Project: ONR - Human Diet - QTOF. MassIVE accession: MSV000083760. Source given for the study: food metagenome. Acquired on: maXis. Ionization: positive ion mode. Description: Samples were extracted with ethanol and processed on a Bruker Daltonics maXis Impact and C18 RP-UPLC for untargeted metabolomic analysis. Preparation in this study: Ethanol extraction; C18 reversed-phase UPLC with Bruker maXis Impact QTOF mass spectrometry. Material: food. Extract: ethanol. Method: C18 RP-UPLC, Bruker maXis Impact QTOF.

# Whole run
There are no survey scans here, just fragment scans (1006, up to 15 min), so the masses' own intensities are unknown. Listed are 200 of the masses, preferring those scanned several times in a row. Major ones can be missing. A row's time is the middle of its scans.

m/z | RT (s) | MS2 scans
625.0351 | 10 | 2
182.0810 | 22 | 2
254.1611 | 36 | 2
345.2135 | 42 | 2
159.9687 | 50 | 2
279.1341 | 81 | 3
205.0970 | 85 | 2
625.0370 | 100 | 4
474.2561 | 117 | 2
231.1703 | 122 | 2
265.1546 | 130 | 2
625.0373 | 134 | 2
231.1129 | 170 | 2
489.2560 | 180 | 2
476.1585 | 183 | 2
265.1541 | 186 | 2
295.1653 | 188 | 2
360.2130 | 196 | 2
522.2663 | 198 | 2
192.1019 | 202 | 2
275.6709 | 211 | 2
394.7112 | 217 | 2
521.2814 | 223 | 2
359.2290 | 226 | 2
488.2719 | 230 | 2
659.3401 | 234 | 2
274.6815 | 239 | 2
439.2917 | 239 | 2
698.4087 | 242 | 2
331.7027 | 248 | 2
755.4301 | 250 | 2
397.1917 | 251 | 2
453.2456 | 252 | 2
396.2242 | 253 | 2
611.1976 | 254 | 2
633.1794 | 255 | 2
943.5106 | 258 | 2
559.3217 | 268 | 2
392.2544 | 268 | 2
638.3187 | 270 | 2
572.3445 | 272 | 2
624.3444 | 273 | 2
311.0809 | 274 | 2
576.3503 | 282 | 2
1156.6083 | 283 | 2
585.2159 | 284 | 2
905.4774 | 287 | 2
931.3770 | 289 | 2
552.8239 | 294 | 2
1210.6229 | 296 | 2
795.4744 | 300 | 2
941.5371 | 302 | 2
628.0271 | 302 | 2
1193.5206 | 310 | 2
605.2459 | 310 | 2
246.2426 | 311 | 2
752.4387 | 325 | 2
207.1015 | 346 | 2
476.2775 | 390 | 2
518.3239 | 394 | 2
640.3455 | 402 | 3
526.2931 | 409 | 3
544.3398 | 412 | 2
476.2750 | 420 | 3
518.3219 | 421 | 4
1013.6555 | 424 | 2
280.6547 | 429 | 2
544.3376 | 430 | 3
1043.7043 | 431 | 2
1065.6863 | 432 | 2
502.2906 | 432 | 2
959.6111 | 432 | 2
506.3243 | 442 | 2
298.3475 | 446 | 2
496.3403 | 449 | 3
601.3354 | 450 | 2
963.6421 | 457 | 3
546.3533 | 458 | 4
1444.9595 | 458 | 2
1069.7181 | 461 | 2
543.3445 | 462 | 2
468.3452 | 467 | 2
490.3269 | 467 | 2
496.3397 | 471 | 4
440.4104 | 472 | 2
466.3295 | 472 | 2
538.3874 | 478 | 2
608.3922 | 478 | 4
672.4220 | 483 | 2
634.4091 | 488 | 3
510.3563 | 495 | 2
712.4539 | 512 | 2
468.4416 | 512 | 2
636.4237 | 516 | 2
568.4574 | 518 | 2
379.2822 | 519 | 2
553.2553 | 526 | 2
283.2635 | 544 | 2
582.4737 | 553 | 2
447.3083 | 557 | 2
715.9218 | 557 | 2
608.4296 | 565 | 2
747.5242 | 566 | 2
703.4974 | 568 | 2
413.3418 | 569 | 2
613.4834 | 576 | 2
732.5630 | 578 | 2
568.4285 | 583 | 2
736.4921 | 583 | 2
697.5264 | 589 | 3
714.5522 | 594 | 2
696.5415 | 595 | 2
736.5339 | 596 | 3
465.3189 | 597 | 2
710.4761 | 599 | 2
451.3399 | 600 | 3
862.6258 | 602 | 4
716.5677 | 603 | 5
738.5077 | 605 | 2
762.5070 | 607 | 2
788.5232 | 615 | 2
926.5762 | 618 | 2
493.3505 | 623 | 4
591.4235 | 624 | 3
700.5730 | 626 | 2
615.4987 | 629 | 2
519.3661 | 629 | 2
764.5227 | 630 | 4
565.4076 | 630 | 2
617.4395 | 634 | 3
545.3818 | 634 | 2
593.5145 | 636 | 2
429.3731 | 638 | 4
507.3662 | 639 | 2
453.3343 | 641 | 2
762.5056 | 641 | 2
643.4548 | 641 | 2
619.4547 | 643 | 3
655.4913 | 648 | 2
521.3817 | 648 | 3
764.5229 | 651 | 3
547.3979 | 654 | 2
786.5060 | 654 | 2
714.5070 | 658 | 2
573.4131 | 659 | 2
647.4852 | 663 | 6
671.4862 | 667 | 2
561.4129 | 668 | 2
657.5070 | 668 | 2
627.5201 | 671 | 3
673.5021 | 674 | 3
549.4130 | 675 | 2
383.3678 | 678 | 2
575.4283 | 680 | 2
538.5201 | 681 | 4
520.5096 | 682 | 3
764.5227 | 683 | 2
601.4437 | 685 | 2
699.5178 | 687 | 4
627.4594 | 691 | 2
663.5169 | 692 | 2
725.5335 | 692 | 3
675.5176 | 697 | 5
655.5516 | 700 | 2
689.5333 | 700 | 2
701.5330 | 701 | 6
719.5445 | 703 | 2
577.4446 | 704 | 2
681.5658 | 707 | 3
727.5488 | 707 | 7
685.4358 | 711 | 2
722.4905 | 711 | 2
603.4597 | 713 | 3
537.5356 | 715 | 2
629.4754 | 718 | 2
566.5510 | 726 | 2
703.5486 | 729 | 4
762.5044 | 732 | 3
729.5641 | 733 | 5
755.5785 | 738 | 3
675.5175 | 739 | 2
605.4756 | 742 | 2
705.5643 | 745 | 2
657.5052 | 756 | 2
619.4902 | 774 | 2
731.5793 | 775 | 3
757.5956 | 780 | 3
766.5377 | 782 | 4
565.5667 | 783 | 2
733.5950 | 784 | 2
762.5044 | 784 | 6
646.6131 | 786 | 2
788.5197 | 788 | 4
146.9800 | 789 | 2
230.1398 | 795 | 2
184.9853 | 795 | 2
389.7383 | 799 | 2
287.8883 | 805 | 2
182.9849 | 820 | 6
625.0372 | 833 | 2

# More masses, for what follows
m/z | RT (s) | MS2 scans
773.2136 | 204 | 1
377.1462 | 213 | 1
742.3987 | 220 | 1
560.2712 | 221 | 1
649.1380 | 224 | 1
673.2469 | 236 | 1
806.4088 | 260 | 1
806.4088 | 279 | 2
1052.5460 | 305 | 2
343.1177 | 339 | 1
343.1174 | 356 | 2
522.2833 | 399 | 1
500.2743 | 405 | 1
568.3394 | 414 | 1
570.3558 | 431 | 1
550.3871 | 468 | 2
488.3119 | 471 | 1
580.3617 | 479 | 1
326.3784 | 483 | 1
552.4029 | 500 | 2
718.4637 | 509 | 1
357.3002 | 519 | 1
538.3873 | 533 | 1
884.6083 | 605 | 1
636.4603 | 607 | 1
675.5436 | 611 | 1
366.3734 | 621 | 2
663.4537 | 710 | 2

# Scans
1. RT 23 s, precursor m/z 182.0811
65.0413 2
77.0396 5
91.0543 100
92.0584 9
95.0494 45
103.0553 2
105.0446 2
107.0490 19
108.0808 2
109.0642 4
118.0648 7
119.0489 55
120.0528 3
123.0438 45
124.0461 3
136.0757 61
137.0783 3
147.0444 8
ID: C9H11NO3, seen as [M+H]+. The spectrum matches Tyrosine, NC(Cc1ccc(O)cc1)C(=O)O (MSI level 2). Class: Carboxylic acids and derivatives.
Peaks:
91.0543 C7H7+ benzyl/tropylium
95.0494 C6H7O+ (*c1ccc(O)cc1)
107.0490 C7H7O+ hydroxybenzyl
109.0642 C7H9O+ (*Cc1ccc(O)cc1)
118.0648 C8H8N+
119.0489 C8H7O+
123.0438 C7H7O2+
136.0757 C8H10NO+ tyrosine immonium
147.0444 C9H7O2+

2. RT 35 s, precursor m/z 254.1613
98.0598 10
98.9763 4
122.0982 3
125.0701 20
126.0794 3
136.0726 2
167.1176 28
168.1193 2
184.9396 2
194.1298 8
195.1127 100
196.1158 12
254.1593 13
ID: Tentatively Verpacamide A, NC(N)=NCCCC1NC(=O)C2CCCN2C1=O or a related isomer (C11H19N5O2, [M+H]+). Likely class: Carboxylic acids and derivatives.
Peaks:
98.0598 C5H8NO+
125.0701 C6H9N2O+
167.1176 C9H15N2O+
195.1127 C10H15N2O2+
254.1593 C11H20N5O2+ precursor

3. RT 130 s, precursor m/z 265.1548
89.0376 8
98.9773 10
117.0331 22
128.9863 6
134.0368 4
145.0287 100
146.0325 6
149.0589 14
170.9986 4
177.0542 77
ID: Feruloylputrescine, C14H20N2O3, [M+H]+, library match (level 2). SMILES COc1cc(C=CC(=O)NCCCCN)ccc1O. Belongs to Phenylpropanoids and polyketides / Cinnamic acids and derivatives.
Peaks:
89.0376 C7H5+
117.0331 C8H5O+
145.0287 C9H5O2+
149.0589 C9H9O2+ (*C=Cc1ccc(O)c(OC)c1)
177.0542 C10H9O3+ feruloyl acylium

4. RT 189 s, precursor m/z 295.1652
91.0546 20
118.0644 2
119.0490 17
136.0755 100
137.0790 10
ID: [M+H]+ of H-Tyr-Leu-OH (C15H22N2O4); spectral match. CC(C)CC(NC(=O)C(N)Cc1ccc(O)cc1)C(=O)O The spectrum does not separate it from H-Tyr-Ile-OH (CCC(C)C(NC(=O)C(N)Cc1ccc(O)cc1)C(=O)O). Class: Carboxylic acids and derivatives.
Peaks:
91.0546 C7H7+
119.0490 C8H7O+
136.0755 C8H10NO+

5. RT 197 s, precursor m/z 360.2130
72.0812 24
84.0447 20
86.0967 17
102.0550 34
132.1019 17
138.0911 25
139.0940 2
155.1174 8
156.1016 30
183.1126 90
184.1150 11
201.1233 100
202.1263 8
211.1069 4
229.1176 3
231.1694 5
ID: Tentatively Glu-Val-Leu, CC(C)CC(NC(=O)C(NC(=O)C(N)CCC(=O)O)C(C)C)C(=O)O or a related isomer (C16H29N3O6, [M+H]+).
Peaks:
72.0812 C4H10N+
84.0447 C4H6NO+
86.0967 C5H12N+
102.0550 C4H8NO2+
132.1019 C6H14NO2+
138.0911 C8H12NO+
155.1174 C8H15N2O+
156.1016 C8H14NO2+
183.1126 C9H15N2O2+
201.1233 C9H17N2O3+
231.1694 C11H23N2O3+
Chance of each structure for C16H29N3O6 [M+H]+:
Glu-Val-Leu, CC(C)CC(NC(=O)C(NC(=O)C(N)CCC(=O)O)C(C)C)C(=O)O, p=0.32
Glu-Val-Ile, CCC(C)C(NC(=O)C(NC(=O)C(N)CCC(=O)O)C(C)C)C(=O)O, p=0.11
not listed, p=0.57

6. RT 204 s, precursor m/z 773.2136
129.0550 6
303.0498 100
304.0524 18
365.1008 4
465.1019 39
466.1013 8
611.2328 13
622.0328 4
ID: Tentatively CC1OC(OCC2OC(Oc3cc(O)c4c(=O)c(OC5OC(CO)C(O)C(O)C5O)c(-c5ccc(O)c(O)c5)oc4c3)C(O)C(O)C2O)C(O)C(O)C1O or a related isomer (C33H40O21, [M+H]+). Likely class: Flavonoids.
Peaks:
129.0550 C6H9O3+
303.0498 C15H11O7+
365.1008 C21H17O6+
465.1019 C21H21O12+
611.2328 C29H39O14+

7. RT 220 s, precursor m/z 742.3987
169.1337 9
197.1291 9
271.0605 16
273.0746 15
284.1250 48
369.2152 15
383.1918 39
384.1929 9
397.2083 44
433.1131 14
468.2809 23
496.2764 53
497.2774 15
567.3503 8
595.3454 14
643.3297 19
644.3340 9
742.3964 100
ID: Tentatively CCC(C)C(NC(=O)C(CCC(=O)O)NC(=O)CNC(=O)C1CCCN1C(=O)C(N)C(C)C)C(=O)NC(C(=O)NC(CCC(=O)O)C(=O)O)C(C)C or a related isomer (C33H55N7O12, [M+H]+).
Peaks:
169.1337 C9H17N2O+
197.1291 C10H17N2O2+
271.0605 C15H11O5+
273.0746 C13H11N3O4+•
643.3297 C28H47N6O11+
742.3964 C33H56N7O12+ precursor

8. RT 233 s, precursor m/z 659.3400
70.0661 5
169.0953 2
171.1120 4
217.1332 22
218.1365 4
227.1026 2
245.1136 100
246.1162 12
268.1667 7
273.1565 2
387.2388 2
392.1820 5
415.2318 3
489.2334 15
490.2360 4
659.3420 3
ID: [M+H]+ of C32H46N6O9; probably CC(NC(=O)C(N)C(C)C)C(=O)N1CCCC1C(=O)NC(Cc1ccccc1)C(=O)N1CCCC1C(=O)NC(CCC(=O)O)C(=O)O or a near isomer. Likely class: Carboxylic acids and derivatives.
Peaks:
70.0661 C4H8N+
217.1332 C13H17N2O+
392.1820 C19H26N3O6+
489.2334 C24H33N4O7+
659.3420 C32H47N6O9+ precursor

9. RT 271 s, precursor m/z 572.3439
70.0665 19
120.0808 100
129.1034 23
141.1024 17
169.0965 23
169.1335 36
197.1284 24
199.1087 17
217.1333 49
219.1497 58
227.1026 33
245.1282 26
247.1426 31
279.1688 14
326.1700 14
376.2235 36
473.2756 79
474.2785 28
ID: Tentatively CC(C)CC(NC(=O)C(Cc1ccccc1)NC(=O)C1CCCN1C(=O)C1CCCN1C(=O)C(N)C(C)C)C(=O)O or a related isomer (C30H45N5O6, [M+H]+).
Peaks:
120.0808 C8H10N+
141.1024 C7H13N2O+
169.0965 C8H13N2O2+
169.1335 C9H17N2O+
197.1284 C10H17N2O2+
199.1087 C9H15N2O3+
217.1333 C13H17N2O+
219.1497 C13H19N2O+
227.1026 C10H15N2O4+
245.1282 C14H17N2O2+
247.1426 C12H17N5O+•
279.1688 C13H21N5O2+•
326.1700 C15H24N3O5+
376.2235 C20H30N3O4+
473.2756 C25H37N4O5+
Chance of each structure for C30H45N5O6 [M+H]+:
CC(C)CC(NC(=O)C(Cc1ccccc1)NC(=O)C1CCCN1C(=O)C1CCCN1C(=O)C(N)C(C)C)C(=O)O, p=0.26
CCC(C)C(NC(=O)C(Cc1ccccc1)NC(=O)C1CCCN1C(=O)C1CCCN1C(=O)C(N)C(C)C)C(=O)O (in silico), p=0.08
not listed, p=0.66

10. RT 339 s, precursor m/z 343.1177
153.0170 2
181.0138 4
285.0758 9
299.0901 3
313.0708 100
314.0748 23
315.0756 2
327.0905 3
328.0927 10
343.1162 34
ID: [M+H]+ of C19H18O6: 6-Demethoxytangeretin, COc1ccc(-c2cc(=O)c3c(OC)cc(OC)c(OC)c3o2)cc1, or an isomer much like it. Likely class: Flavonoids.
Peaks:
285.0758 C16H13O5+
313.0708 C17H13O6+
343.1162 C19H19O6+ precursor
Chance of each structure for C19H18O6 [M+H]+:
6-Demethoxytangeretin, COc1ccc(-c2cc(=O)c3c(OC)cc(OC)c(OC)c3o2)cc1, p=0.26
Scutellarein tetramethyl ether, COc1ccc(-c2cc(=O)c3c(OC)c(OC)c(OC)cc3o2)cc1, p=0.08
not listed, p=0.66

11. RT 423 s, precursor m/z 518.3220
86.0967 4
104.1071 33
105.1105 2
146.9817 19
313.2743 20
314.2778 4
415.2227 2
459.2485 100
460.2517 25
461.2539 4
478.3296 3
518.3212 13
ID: C24H50NO7P, [M+Na]+: LPC 16:0 or an isomer (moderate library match). The spectrum gives chain length, not branching or attachment site. Belongs to lysophosphatidylcholine.
Peaks:
86.0967 C5H12N+
104.1071 C5H14NO+
146.9817 C2H5NaO4P+
313.2743 C19H37O3+
415.2227 C19H37NaO6P+
459.2485 C21H41NaO7P+
518.3212 C24H50NNaO7P+ precursor

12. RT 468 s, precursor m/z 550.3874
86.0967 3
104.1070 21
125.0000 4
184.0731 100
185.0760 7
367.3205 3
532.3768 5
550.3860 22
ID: Lipid: LPC 20:1 (C28H56NO7P, [M+H]+).
Peaks:
104.1070 C5H14NO+
125.0000 C2H6O4P+
184.0731 C5H15NO4P+
532.3768 C28H55NO6P+
550.3860 C28H57NO7P+ precursor

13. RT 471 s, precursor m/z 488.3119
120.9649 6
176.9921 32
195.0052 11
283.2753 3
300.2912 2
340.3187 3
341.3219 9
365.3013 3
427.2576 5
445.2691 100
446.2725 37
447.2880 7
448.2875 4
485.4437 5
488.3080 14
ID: Likely the lipid LPE O-18:1 (C23H48NO6P, [M+Na]+).
Peaks:
176.9921 C3H7NaO5P+
427.2576 C21H41NaO5P+
445.2691 C21H43NaO6P+
447.2880 C23H44O6P+
488.3080 C23H48NNaO6P+ precursor

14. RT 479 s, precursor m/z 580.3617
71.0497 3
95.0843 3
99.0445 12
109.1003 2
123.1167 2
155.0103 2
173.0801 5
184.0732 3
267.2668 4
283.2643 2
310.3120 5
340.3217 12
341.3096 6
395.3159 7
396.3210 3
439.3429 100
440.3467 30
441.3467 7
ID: Tentatively the lipid PE 23:1;O (C28H54NO9P, [M+H]+).
Peaks:
99.0445 C5H7O2+
173.0801 C8H13O4+
340.3217 C21H42NO2+
395.3159 C24H43O4+
439.3429 C26H47O5+

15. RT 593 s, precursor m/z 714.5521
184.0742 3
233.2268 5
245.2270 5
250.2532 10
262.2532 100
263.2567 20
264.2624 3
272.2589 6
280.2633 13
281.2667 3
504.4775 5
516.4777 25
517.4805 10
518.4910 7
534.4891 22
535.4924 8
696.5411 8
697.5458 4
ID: Tentatively the lipid HexCer 34:2;O3 (C40H75NO9, [M+H]+).
Peaks:
233.2268 C17H29+
245.2270 C18H29+
250.2532 C17H32N+
262.2532 C18H32N+
272.2589 C16H34NO2+
280.2633 C18H34NO+
504.4775 C33H62NO2+
516.4777 C34H62NO2+
534.4891 C34H64NO3+
696.5411 C40H74NO8+

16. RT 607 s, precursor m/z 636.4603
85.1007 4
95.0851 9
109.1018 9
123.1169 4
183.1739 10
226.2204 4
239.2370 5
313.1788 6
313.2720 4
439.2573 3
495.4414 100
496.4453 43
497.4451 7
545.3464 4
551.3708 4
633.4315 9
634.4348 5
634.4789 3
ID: Fragments are those of a phosphatidylethanolamine. Mass fits PE 28:0, C33H66NO8P, as [M+H]+.
Peaks:
85.1007 C6H13+
95.0851 C7H11+
109.1018 C8H13+
183.1739 C12H23O+
239.2370 C16H31O+
313.1788 C20H25O3+
495.4414 C31H59O4+
551.3708 C28H56O8P+

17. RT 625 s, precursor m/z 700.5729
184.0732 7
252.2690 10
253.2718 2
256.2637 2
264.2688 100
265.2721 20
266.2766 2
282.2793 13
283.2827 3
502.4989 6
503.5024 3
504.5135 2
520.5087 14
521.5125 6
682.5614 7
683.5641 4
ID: HexCer 18:1;O2/16:0, C40H77NO8, [M+H]+; hexosylceramide by its class-specific fragments.
Peaks:
252.2690 C17H34N+
264.2688 C18H34N+
282.2793 C18H36NO+
502.4989 C34H64NO+
520.5087 C34H66NO2+
682.5614 C40H76NO7+

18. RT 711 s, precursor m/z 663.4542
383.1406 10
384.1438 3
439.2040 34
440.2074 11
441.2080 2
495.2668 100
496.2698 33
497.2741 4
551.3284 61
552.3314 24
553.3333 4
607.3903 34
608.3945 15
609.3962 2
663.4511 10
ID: [M+H]+, C42H63O4P, CC(C)(C)c1ccc(OP(=O)(Oc2ccc(C(C)(C)C)cc2C(C)(C)C)Oc2ccc(C(C)(C)C)cc2C(C)(C)C)c(C(C)(C)C)c1, Tris(2,4-di-tert-butylphenyl)phosphate [level 2]. (Organic acids and derivatives > Organic phosphoric acids and derivatives).
Peaks:
383.1406 C22H24O4P+
439.2040 C26H32O4P+
495.2668 C30H40O4P+
551.3284 C34H48O4P+
607.3903 C38H56O4P+
663.4511 C42H64O4P+ precursor

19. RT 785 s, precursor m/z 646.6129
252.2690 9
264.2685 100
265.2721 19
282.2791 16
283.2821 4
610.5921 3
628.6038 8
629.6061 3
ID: [M+H]+ of Cer 18:1;O2/24:2, C42H79NO3 (rule-based lipid annotation).
Peaks:
252.2690 C17H34N+
264.2685 C18H34N+
282.2791 C18H36NO+
628.6038 C42H78NO2+

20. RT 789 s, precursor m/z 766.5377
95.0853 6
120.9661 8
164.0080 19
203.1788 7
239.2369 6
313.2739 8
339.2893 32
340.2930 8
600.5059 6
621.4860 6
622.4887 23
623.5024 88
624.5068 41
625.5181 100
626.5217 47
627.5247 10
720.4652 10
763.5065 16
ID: PE 38:5, C43H76NO8P, [M+H]+; phosphatidylethanolamine by its class-specific fragments.
Peaks:
95.0853 C7H11+
203.1788 C15H23+
239.2369 C16H31O+
313.2739 C19H37O3+
339.2893 C21H39O3+
625.5181 C41H69O4+

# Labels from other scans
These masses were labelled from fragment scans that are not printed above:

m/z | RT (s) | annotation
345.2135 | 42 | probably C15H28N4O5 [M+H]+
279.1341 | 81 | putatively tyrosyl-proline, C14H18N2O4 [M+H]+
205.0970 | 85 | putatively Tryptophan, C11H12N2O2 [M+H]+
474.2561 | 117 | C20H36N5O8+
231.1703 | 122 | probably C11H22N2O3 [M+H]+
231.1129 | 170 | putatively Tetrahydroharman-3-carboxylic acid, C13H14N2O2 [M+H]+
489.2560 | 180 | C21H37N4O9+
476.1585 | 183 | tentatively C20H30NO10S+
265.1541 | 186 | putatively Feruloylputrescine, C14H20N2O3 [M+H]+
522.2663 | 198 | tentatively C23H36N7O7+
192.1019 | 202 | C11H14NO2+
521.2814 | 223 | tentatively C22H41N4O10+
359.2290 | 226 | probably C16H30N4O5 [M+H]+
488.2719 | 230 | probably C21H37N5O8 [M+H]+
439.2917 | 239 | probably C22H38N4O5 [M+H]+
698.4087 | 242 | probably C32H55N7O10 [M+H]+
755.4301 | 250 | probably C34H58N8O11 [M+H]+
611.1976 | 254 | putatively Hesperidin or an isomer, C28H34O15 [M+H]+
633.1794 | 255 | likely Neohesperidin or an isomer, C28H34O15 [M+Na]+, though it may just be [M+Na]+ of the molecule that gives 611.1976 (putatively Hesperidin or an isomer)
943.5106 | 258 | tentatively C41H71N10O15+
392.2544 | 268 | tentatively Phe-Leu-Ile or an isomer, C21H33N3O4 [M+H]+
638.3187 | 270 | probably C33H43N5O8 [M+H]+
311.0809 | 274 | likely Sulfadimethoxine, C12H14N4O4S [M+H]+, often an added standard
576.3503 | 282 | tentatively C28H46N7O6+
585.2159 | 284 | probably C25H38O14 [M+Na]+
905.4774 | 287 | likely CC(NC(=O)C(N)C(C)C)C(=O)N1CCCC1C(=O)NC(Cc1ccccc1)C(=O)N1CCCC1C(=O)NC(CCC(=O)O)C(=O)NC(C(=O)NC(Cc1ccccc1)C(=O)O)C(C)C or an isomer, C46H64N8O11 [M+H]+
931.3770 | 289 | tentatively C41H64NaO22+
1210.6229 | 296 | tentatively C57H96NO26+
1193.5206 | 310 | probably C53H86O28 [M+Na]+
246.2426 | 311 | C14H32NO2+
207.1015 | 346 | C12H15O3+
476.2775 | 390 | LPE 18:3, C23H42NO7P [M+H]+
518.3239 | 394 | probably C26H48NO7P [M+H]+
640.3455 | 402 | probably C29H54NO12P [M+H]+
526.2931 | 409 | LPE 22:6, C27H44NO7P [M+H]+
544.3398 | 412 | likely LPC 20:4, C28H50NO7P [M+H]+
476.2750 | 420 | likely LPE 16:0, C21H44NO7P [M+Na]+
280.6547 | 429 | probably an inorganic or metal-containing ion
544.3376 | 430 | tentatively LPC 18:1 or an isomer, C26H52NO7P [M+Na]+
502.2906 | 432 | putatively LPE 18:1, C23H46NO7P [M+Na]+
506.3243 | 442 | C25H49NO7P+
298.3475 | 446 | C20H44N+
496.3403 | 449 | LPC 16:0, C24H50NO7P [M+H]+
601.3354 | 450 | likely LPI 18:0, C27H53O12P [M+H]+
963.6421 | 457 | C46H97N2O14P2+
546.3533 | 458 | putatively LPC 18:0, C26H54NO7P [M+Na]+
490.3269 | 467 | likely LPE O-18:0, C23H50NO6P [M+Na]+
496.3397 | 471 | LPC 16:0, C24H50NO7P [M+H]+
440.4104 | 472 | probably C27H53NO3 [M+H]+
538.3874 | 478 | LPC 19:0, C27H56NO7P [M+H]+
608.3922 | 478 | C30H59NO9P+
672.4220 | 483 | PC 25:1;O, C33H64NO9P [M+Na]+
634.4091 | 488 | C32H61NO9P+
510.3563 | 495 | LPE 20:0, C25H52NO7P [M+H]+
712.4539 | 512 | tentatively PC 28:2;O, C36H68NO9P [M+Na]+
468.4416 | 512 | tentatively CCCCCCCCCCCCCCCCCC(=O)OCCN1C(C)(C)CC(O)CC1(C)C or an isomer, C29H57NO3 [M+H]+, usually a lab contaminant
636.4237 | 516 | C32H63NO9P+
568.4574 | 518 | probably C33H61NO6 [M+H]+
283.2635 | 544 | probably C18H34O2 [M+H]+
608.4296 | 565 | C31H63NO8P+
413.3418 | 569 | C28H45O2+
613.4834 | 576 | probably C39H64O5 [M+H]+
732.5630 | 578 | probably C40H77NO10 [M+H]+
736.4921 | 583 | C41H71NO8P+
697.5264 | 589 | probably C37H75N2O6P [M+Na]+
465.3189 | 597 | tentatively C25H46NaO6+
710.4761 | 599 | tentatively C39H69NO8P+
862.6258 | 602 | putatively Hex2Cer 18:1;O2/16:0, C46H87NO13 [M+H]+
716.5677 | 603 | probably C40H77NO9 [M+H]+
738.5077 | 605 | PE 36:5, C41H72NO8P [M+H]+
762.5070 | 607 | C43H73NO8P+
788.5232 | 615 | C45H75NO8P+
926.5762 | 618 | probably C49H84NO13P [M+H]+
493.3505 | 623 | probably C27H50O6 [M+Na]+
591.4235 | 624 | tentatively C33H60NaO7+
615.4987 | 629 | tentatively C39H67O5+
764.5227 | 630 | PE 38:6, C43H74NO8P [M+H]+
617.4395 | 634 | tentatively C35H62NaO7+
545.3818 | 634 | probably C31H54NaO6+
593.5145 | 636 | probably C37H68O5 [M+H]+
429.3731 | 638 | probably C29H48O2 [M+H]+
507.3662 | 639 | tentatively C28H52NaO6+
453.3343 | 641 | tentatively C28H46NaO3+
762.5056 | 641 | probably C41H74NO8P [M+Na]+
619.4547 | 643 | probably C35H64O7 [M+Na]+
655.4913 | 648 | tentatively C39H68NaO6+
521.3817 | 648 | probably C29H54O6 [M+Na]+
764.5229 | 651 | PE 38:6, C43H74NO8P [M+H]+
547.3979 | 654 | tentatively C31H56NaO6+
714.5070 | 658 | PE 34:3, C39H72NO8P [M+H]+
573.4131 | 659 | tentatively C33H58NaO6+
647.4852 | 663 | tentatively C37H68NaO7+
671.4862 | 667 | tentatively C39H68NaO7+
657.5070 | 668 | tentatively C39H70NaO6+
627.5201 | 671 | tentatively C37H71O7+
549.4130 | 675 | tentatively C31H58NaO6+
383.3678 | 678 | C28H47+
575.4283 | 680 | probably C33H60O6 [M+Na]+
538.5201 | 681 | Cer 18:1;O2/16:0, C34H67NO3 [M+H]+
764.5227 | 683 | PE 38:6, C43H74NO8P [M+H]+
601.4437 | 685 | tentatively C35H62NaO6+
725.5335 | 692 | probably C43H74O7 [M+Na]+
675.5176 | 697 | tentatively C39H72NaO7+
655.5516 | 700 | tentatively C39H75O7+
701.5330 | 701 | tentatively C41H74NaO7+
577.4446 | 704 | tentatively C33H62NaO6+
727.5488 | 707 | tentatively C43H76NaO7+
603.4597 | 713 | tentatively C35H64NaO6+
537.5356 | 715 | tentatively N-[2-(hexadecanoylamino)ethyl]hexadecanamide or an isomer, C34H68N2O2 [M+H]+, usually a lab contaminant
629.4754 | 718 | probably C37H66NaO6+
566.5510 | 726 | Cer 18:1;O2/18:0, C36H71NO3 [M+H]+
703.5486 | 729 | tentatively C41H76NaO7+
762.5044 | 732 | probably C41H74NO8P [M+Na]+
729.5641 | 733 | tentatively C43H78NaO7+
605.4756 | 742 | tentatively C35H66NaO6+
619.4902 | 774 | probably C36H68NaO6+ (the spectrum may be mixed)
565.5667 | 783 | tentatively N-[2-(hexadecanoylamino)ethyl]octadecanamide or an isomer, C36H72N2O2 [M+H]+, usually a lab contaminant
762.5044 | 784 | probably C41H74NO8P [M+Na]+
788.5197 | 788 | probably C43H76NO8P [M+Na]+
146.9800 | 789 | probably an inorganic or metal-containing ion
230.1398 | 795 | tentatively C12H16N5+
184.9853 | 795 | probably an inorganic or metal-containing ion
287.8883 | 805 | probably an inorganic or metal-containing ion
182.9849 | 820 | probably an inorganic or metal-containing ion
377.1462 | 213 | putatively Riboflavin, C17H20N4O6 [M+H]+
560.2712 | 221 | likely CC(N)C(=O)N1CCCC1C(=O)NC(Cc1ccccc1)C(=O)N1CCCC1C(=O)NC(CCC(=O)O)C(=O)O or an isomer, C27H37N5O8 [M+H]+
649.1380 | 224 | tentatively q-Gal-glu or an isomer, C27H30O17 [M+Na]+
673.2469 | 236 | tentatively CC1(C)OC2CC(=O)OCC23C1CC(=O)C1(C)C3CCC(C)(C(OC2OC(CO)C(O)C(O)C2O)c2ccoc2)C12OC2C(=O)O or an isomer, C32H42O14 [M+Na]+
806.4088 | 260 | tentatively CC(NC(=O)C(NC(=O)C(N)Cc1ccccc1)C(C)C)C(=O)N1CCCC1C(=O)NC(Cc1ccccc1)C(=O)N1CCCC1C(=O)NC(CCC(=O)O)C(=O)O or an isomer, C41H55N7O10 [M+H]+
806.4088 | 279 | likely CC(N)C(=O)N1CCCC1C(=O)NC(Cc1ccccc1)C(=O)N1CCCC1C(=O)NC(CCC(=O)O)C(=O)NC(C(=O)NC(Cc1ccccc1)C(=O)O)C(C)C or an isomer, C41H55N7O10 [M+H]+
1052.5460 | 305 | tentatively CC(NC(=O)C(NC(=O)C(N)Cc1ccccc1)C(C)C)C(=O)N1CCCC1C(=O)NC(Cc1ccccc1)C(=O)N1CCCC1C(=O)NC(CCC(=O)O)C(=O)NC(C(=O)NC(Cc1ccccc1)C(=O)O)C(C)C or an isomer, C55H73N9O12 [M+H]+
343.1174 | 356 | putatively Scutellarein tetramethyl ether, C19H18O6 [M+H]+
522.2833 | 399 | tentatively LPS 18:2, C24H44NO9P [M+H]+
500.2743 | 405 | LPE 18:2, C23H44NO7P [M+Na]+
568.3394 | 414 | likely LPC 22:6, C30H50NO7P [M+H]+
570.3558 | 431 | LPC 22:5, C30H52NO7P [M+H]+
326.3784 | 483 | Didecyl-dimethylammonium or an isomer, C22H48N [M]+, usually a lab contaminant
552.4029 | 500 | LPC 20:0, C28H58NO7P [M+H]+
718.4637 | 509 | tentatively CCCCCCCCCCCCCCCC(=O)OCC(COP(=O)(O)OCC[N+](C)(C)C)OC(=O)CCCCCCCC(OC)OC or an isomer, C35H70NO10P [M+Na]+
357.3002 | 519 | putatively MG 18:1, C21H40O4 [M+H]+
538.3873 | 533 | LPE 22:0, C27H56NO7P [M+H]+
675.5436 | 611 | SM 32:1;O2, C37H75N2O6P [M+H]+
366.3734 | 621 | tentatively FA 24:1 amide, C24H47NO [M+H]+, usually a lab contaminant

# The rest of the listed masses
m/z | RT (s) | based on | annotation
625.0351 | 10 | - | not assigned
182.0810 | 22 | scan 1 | putatively Tyrosine, C9H11NO3 [M+H]+
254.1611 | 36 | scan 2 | tentatively Verpacamide A or an isomer, C11H19N5O2 [M+H]+
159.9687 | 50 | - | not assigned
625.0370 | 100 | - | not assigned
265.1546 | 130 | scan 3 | putatively Feruloylputrescine, C14H20N2O3 [M+H]+
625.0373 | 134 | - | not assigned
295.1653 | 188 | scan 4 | putatively H-Tyr-Leu-OH or an isomer, C15H22N2O4 [M+H]+
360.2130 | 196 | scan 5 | tentatively Glu-Val-Leu or an isomer, C16H29N3O6 [M+H]+
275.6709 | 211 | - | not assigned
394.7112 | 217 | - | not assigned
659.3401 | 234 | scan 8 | likely CC(NC(=O)C(N)C(C)C)C(=O)N1CCCC1C(=O)NC(Cc1ccccc1)C(=O)N1CCCC1C(=O)NC(CCC(=O)O)C(=O)O or an isomer, C32H46N6O9 [M+H]+
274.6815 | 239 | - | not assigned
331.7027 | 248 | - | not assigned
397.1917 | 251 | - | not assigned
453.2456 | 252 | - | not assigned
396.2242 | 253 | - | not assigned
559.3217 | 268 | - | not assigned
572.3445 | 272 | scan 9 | tentatively CC(C)CC(NC(=O)C(Cc1ccccc1)NC(=O)C1CCCN1C(=O)C1CCCN1C(=O)C(N)C(C)C)C(=O)O or an isomer, C30H45N5O6 [M+H]+
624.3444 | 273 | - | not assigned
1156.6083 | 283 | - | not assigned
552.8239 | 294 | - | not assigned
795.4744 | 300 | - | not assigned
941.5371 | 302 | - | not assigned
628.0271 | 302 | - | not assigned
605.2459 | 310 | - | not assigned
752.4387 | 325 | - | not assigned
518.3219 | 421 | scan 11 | tentatively LPC 16:0 or an isomer, C24H50NO7P [M+Na]+
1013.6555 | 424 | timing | probably [2M+Na]+ of the molecule that gives 518.3219 (tentatively LPC 16:0 or an isomer)
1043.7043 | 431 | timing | probably [2M+H]+ of the molecule that gives 544.3376 (tentatively LPC 18:1 or an isomer)
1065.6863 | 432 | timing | probably [2M+Na]+ of the molecule that gives 544.3376 (tentatively LPC 18:1 or an isomer)
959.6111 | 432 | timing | probably [2M+H]+ of the molecule that gives 502.2906 (putatively LPE 18:1)
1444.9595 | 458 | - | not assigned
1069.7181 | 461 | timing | probably [2M+Na]+ of the molecule that gives 546.3533 (putatively LPC 18:0)
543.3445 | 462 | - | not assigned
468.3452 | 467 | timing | probably [M+H]+ of the molecule that gives 490.3269 (likely LPE O-18:0)
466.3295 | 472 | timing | probably [M+H]+ of the molecule that gives 488.3119 (likely LPE O-18:1)
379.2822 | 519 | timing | probably [M+Na]+ of the molecule that gives 357.3002 (putatively MG 18:1)
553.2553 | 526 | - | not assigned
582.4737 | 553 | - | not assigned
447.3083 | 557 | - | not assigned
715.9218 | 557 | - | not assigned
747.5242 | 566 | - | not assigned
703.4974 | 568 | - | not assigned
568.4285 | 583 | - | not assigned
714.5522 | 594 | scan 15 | tentatively HexCer 34:2;O3, C40H75NO9 [M+H]+
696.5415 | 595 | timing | probably [M+H-H2O]+ of the molecule that gives 714.5522 (tentatively HexCer 34:2;O3)
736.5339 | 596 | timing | probably [M+Na]+ of the molecule that gives 714.5522 (tentatively HexCer 34:2;O3)
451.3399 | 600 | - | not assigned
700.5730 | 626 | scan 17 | HexCer 18:1;O2/16:0, C40H77NO8 [M+H]+
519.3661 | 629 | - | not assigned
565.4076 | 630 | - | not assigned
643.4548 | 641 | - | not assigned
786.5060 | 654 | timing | probably [M+Na]+ of the molecule that gives 764.5229 (PE 38:6)
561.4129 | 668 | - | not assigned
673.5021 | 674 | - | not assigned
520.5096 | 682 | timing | probably [M+H-H2O]+ of the molecule that gives 538.5201 (Cer 18:1;O2/16:0)
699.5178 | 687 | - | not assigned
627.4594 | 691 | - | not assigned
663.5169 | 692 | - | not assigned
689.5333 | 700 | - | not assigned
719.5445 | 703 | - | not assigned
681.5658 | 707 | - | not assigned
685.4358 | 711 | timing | probably [M+Na]+ of the molecule that gives 663.4537 (putatively Tris(2,4-di-tert-butylphenyl)phosphate), usually a lab contaminant
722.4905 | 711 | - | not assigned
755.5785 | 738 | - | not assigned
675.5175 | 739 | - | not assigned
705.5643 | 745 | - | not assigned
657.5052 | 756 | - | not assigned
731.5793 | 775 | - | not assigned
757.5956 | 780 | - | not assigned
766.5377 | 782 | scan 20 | PE 38:5, C43H76NO8P [M+H]+
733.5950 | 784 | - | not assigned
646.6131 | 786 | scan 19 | Cer 18:1;O2/24:2, C42H79NO3 [M+H]+
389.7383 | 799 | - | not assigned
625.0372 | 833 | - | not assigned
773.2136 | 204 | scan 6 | tentatively CC1OC(OCC2OC(Oc3cc(O)c4c(=O)c(OC5OC(CO)C(O)C(O)C5O)c(-c5ccc(O)c(O)c5)oc4c3)C(O)C(O)C2O)C(O)C(O)C1O or an isomer, C33H40O21 [M+H]+
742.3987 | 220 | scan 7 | tentatively CCC(C)C(NC(=O)C(CCC(=O)O)NC(=O)CNC(=O)C1CCCN1C(=O)C(N)C(C)C)C(=O)NC(C(=O)NC(CCC(=O)O)C(=O)O)C(C)C or an isomer, C33H55N7O12 [M+H]+
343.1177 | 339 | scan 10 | 6-Demethoxytangeretin or an isomer, C19H18O6 [M+H]+
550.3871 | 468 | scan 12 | LPC 20:1, C28H56NO7P [M+H]+
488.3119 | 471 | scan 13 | likely LPE O-18:1, C23H48NO6P [M+Na]+
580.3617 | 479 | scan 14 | tentatively PE 23:1;O, C28H54NO9P [M+H]+
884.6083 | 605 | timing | probably [M+Na]+ of the molecule that gives 862.6258 (putatively Hex2Cer 18:1;O2/16:0)
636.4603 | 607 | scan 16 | PE 28:0, C33H66NO8P [M+H]+
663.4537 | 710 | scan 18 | putatively Tris(2,4-di-tert-butylphenyl)phosphate, C42H63O4P [M+H]+, usually a lab contaminant

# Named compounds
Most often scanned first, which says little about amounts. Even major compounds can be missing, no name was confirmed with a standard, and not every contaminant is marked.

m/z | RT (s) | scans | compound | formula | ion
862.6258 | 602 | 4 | putatively Hex2Cer 18:1;O2/16:0 | C46H87NO13 | [M+H]+
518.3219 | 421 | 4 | tentatively LPC 16:0 or an isomer | C24H50NO7P | [M+Na]+
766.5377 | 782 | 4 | PE 38:5 | C43H76NO8P | [M+H]+
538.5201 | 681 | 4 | Cer 18:1;O2/16:0 | C34H67NO3 | [M+H]+
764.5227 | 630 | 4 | PE 38:6 | C43H74NO8P | [M+H]+
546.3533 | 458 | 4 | putatively LPC 18:0 | C26H54NO7P | [M+Na]+
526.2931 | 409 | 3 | LPE 22:6 | C27H44NO7P | [M+H]+
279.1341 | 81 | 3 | putatively tyrosyl-proline | C14H18N2O4 | [M+H]+
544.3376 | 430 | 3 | tentatively LPC 18:1 or an isomer | C26H52NO7P | [M+Na]+
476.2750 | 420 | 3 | likely LPE 16:0 | C21H44NO7P | [M+Na]+
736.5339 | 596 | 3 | tentatively HexCer 34:2;O3 | C40H75NO9 | probably [M+Na]+
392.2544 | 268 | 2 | tentatively Phe-Leu-Ile or an isomer | C21H33N3O4 | [M+H]+
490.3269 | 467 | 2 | likely LPE O-18:0 | C23H50NO6P | [M+Na]+
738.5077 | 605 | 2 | PE 36:5 | C41H72NO8P | [M+H]+
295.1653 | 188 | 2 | putatively H-Tyr-Leu-OH or an isomer | C15H22N2O4 | [M+H]+
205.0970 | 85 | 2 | putatively Tryptophan | C11H12N2O2 | [M+H]+
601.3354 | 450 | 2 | likely LPI 18:0 | C27H53O12P | [M+H]+
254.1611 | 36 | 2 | tentatively Verpacamide A or an isomer | C11H19N5O2 | [M+H]+
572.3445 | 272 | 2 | tentatively CC(C)CC(NC(=O)C(Cc1ccccc1)NC(=O)C1CCCN1C(=O)C1CCCN1C(=O)C(N)C(C)C)C(=O)O or an isomer | C30H45N5O6 | [M+H]+
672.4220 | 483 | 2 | PC 25:1;O | C33H64NO9P | [M+Na]+
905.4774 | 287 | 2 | likely CC(NC(=O)C(N)C(C)C)C(=O)N1CCCC1C(=O)NC(Cc1ccccc1)C(=O)N1CCCC1C(=O)NC(CCC(=O)O)C(=O)NC(C(=O)NC(Cc1ccccc1)C(=O)O)C(C)C or an isomer | C46H64N8O11 | [M+H]+
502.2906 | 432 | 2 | putatively LPE 18:1 | C23H46NO7P | [M+Na]+
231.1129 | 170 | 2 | putatively Tetrahydroharman-3-carboxylic acid | C13H14N2O2 | [M+H]+
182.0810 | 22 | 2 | putatively Tyrosine | C9H11NO3 | [M+H]+
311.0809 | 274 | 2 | likely Sulfadimethoxine, often an added standard | C12H14N4O4S | [M+H]+
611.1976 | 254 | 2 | putatively Hesperidin or an isomer | C28H34O15 | [M+H]+
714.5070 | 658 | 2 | PE 34:3 | C39H72NO8P | [M+H]+
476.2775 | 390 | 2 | LPE 18:3 | C23H42NO7P | [M+H]+
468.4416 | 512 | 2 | tentatively CCCCCCCCCCCCCCCCCC(=O)OCCN1C(C)(C)CC(O)CC1(C)C or an isomer, usually a lab contaminant | C29H57NO3 | [M+H]+
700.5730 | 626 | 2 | HexCer 18:1;O2/16:0 | C40H77NO8 | [M+H]+
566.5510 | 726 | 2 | Cer 18:1;O2/18:0 | C36H71NO3 | [M+H]+
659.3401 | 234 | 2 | likely CC(NC(=O)C(N)C(C)C)C(=O)N1CCCC1C(=O)NC(Cc1ccccc1)C(=O)N1CCCC1C(=O)NC(CCC(=O)O)C(=O)O or an isomer | C32H46N6O9 | [M+H]+
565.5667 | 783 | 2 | tentatively N-[2-(hexadecanoylamino)ethyl]octadecanamide or an isomer, usually a lab contaminant | C36H72N2O2 | [M+H]+
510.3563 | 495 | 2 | LPE 20:0 | C25H52NO7P | [M+H]+
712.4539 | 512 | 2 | tentatively PC 28:2;O | C36H68NO9P | [M+Na]+
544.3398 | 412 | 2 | likely LPC 20:4 | C28H50NO7P | [M+H]+
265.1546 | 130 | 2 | putatively Feruloylputrescine | C14H20N2O3 | [M+H]+
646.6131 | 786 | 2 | Cer 18:1;O2/24:2 | C42H79NO3 | [M+H]+
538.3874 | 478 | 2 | LPC 19:0 | C27H56NO7P | [M+H]+
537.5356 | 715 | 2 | tentatively N-[2-(hexadecanoylamino)ethyl]hexadecanamide or an isomer, usually a lab contaminant | C34H68N2O2 | [M+H]+
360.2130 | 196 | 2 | tentatively Glu-Val-Leu or an isomer | C16H29N3O6 | [M+H]+
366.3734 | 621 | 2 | tentatively FA 24:1 amide, usually a lab contaminant | C24H47NO | [M+H]+
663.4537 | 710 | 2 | putatively Tris(2,4-di-tert-butylphenyl)phosphate, usually a lab contaminant | C42H63O4P | [M+H]+
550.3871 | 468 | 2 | LPC 20:1 | C28H56NO7P | [M+H]+
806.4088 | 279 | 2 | likely CC(N)C(=O)N1CCCC1C(=O)NC(Cc1ccccc1)C(=O)N1CCCC1C(=O)NC(CCC(=O)O)C(=O)NC(C(=O)NC(Cc1ccccc1)C(=O)O)C(C)C or an isomer | C41H55N7O10 | [M+H]+
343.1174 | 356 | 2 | putatively Scutellarein tetramethyl ether | C19H18O6 | [M+H]+
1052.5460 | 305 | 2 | tentatively CC(NC(=O)C(NC(=O)C(N)Cc1ccccc1)C(C)C)C(=O)N1CCCC1C(=O)NC(Cc1ccccc1)C(=O)N1CCCC1C(=O)NC(CCC(=O)O)C(=O)NC(C(=O)NC(Cc1ccccc1)C(=O)O)C(C)C or an isomer | C55H73N9O12 | [M+H]+
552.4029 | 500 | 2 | LPC 20:0 | C28H58NO7P | [M+H]+
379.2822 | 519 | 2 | putatively MG 18:1 | C21H40O4 | probably [M+Na]+
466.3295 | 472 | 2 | likely LPE O-18:1 | C23H48NO6P | probably [M+H]+
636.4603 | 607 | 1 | PE 28:0 | C33H66NO8P | [M+H]+
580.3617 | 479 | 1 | tentatively PE 23:1;O | C28H54NO9P | [M+H]+
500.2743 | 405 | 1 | LPE 18:2 | C23H44NO7P | [M+Na]+
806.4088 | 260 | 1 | tentatively CC(NC(=O)C(NC(=O)C(N)Cc1ccccc1)C(C)C)C(=O)N1CCCC1C(=O)NC(Cc1ccccc1)C(=O)N1CCCC1C(=O)NC(CCC(=O)O)C(=O)O or an isomer | C41H55N7O10 | [M+H]+
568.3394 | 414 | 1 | likely LPC 22:6 | C30H50NO7P | [M+H]+
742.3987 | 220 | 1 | tentatively CCC(C)C(NC(=O)C(CCC(=O)O)NC(=O)CNC(=O)C1CCCN1C(=O)C(N)C(C)C)C(=O)NC(C(=O)NC(CCC(=O)O)C(=O)O)C(C)C or an isomer | C33H55N7O12 | [M+H]+
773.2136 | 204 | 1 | tentatively CC1OC(OCC2OC(Oc3cc(O)c4c(=O)c(OC5OC(CO)C(O)C(O)C5O)c(-c5ccc(O)c(O)c5)oc4c3)C(O)C(O)C2O)C(O)C(O)C1O or an isomer | C33H40O21 | [M+H]+
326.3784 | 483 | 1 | Didecyl-dimethylammonium or an isomer, usually a lab contaminant | C22H48N | [M]+
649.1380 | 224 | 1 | tentatively q-Gal-glu or an isomer | C27H30O17 | [M+Na]+
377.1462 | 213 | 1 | putatively Riboflavin | C17H20N4O6 | [M+H]+
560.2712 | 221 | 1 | likely CC(N)C(=O)N1CCCC1C(=O)NC(Cc1ccccc1)C(=O)N1CCCC1C(=O)NC(CCC(=O)O)C(=O)O or an isomer | C27H37N5O8 | [M+H]+
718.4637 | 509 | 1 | tentatively CCCCCCCCCCCCCCCC(=O)OCC(COP(=O)(O)OCC[N+](C)(C)C)OC(=O)CCCCCCCC(OC)OC or an isomer | C35H70NO10P | [M+Na]+
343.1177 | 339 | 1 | 6-Demethoxytangeretin or an isomer | C19H18O6 | [M+H]+
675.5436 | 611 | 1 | SM 32:1;O2 | C37H75N2O6P | [M+H]+
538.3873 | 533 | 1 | LPE 22:0 | C27H56NO7P | [M+H]+
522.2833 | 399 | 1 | tentatively LPS 18:2 | C24H44NO9P | [M+H]+
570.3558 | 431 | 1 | LPC 22:5 | C30H52NO7P | [M+H]+
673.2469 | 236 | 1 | tentatively CC1(C)OC2CC(=O)OCC23C1CC(=O)C1(C)C3CCC(C)(C(OC2OC(CO)C(O)C(O)C2O)c2ccoc2)C12OC2C(=O)O or an isomer | C32H42O14 | [M+Na]+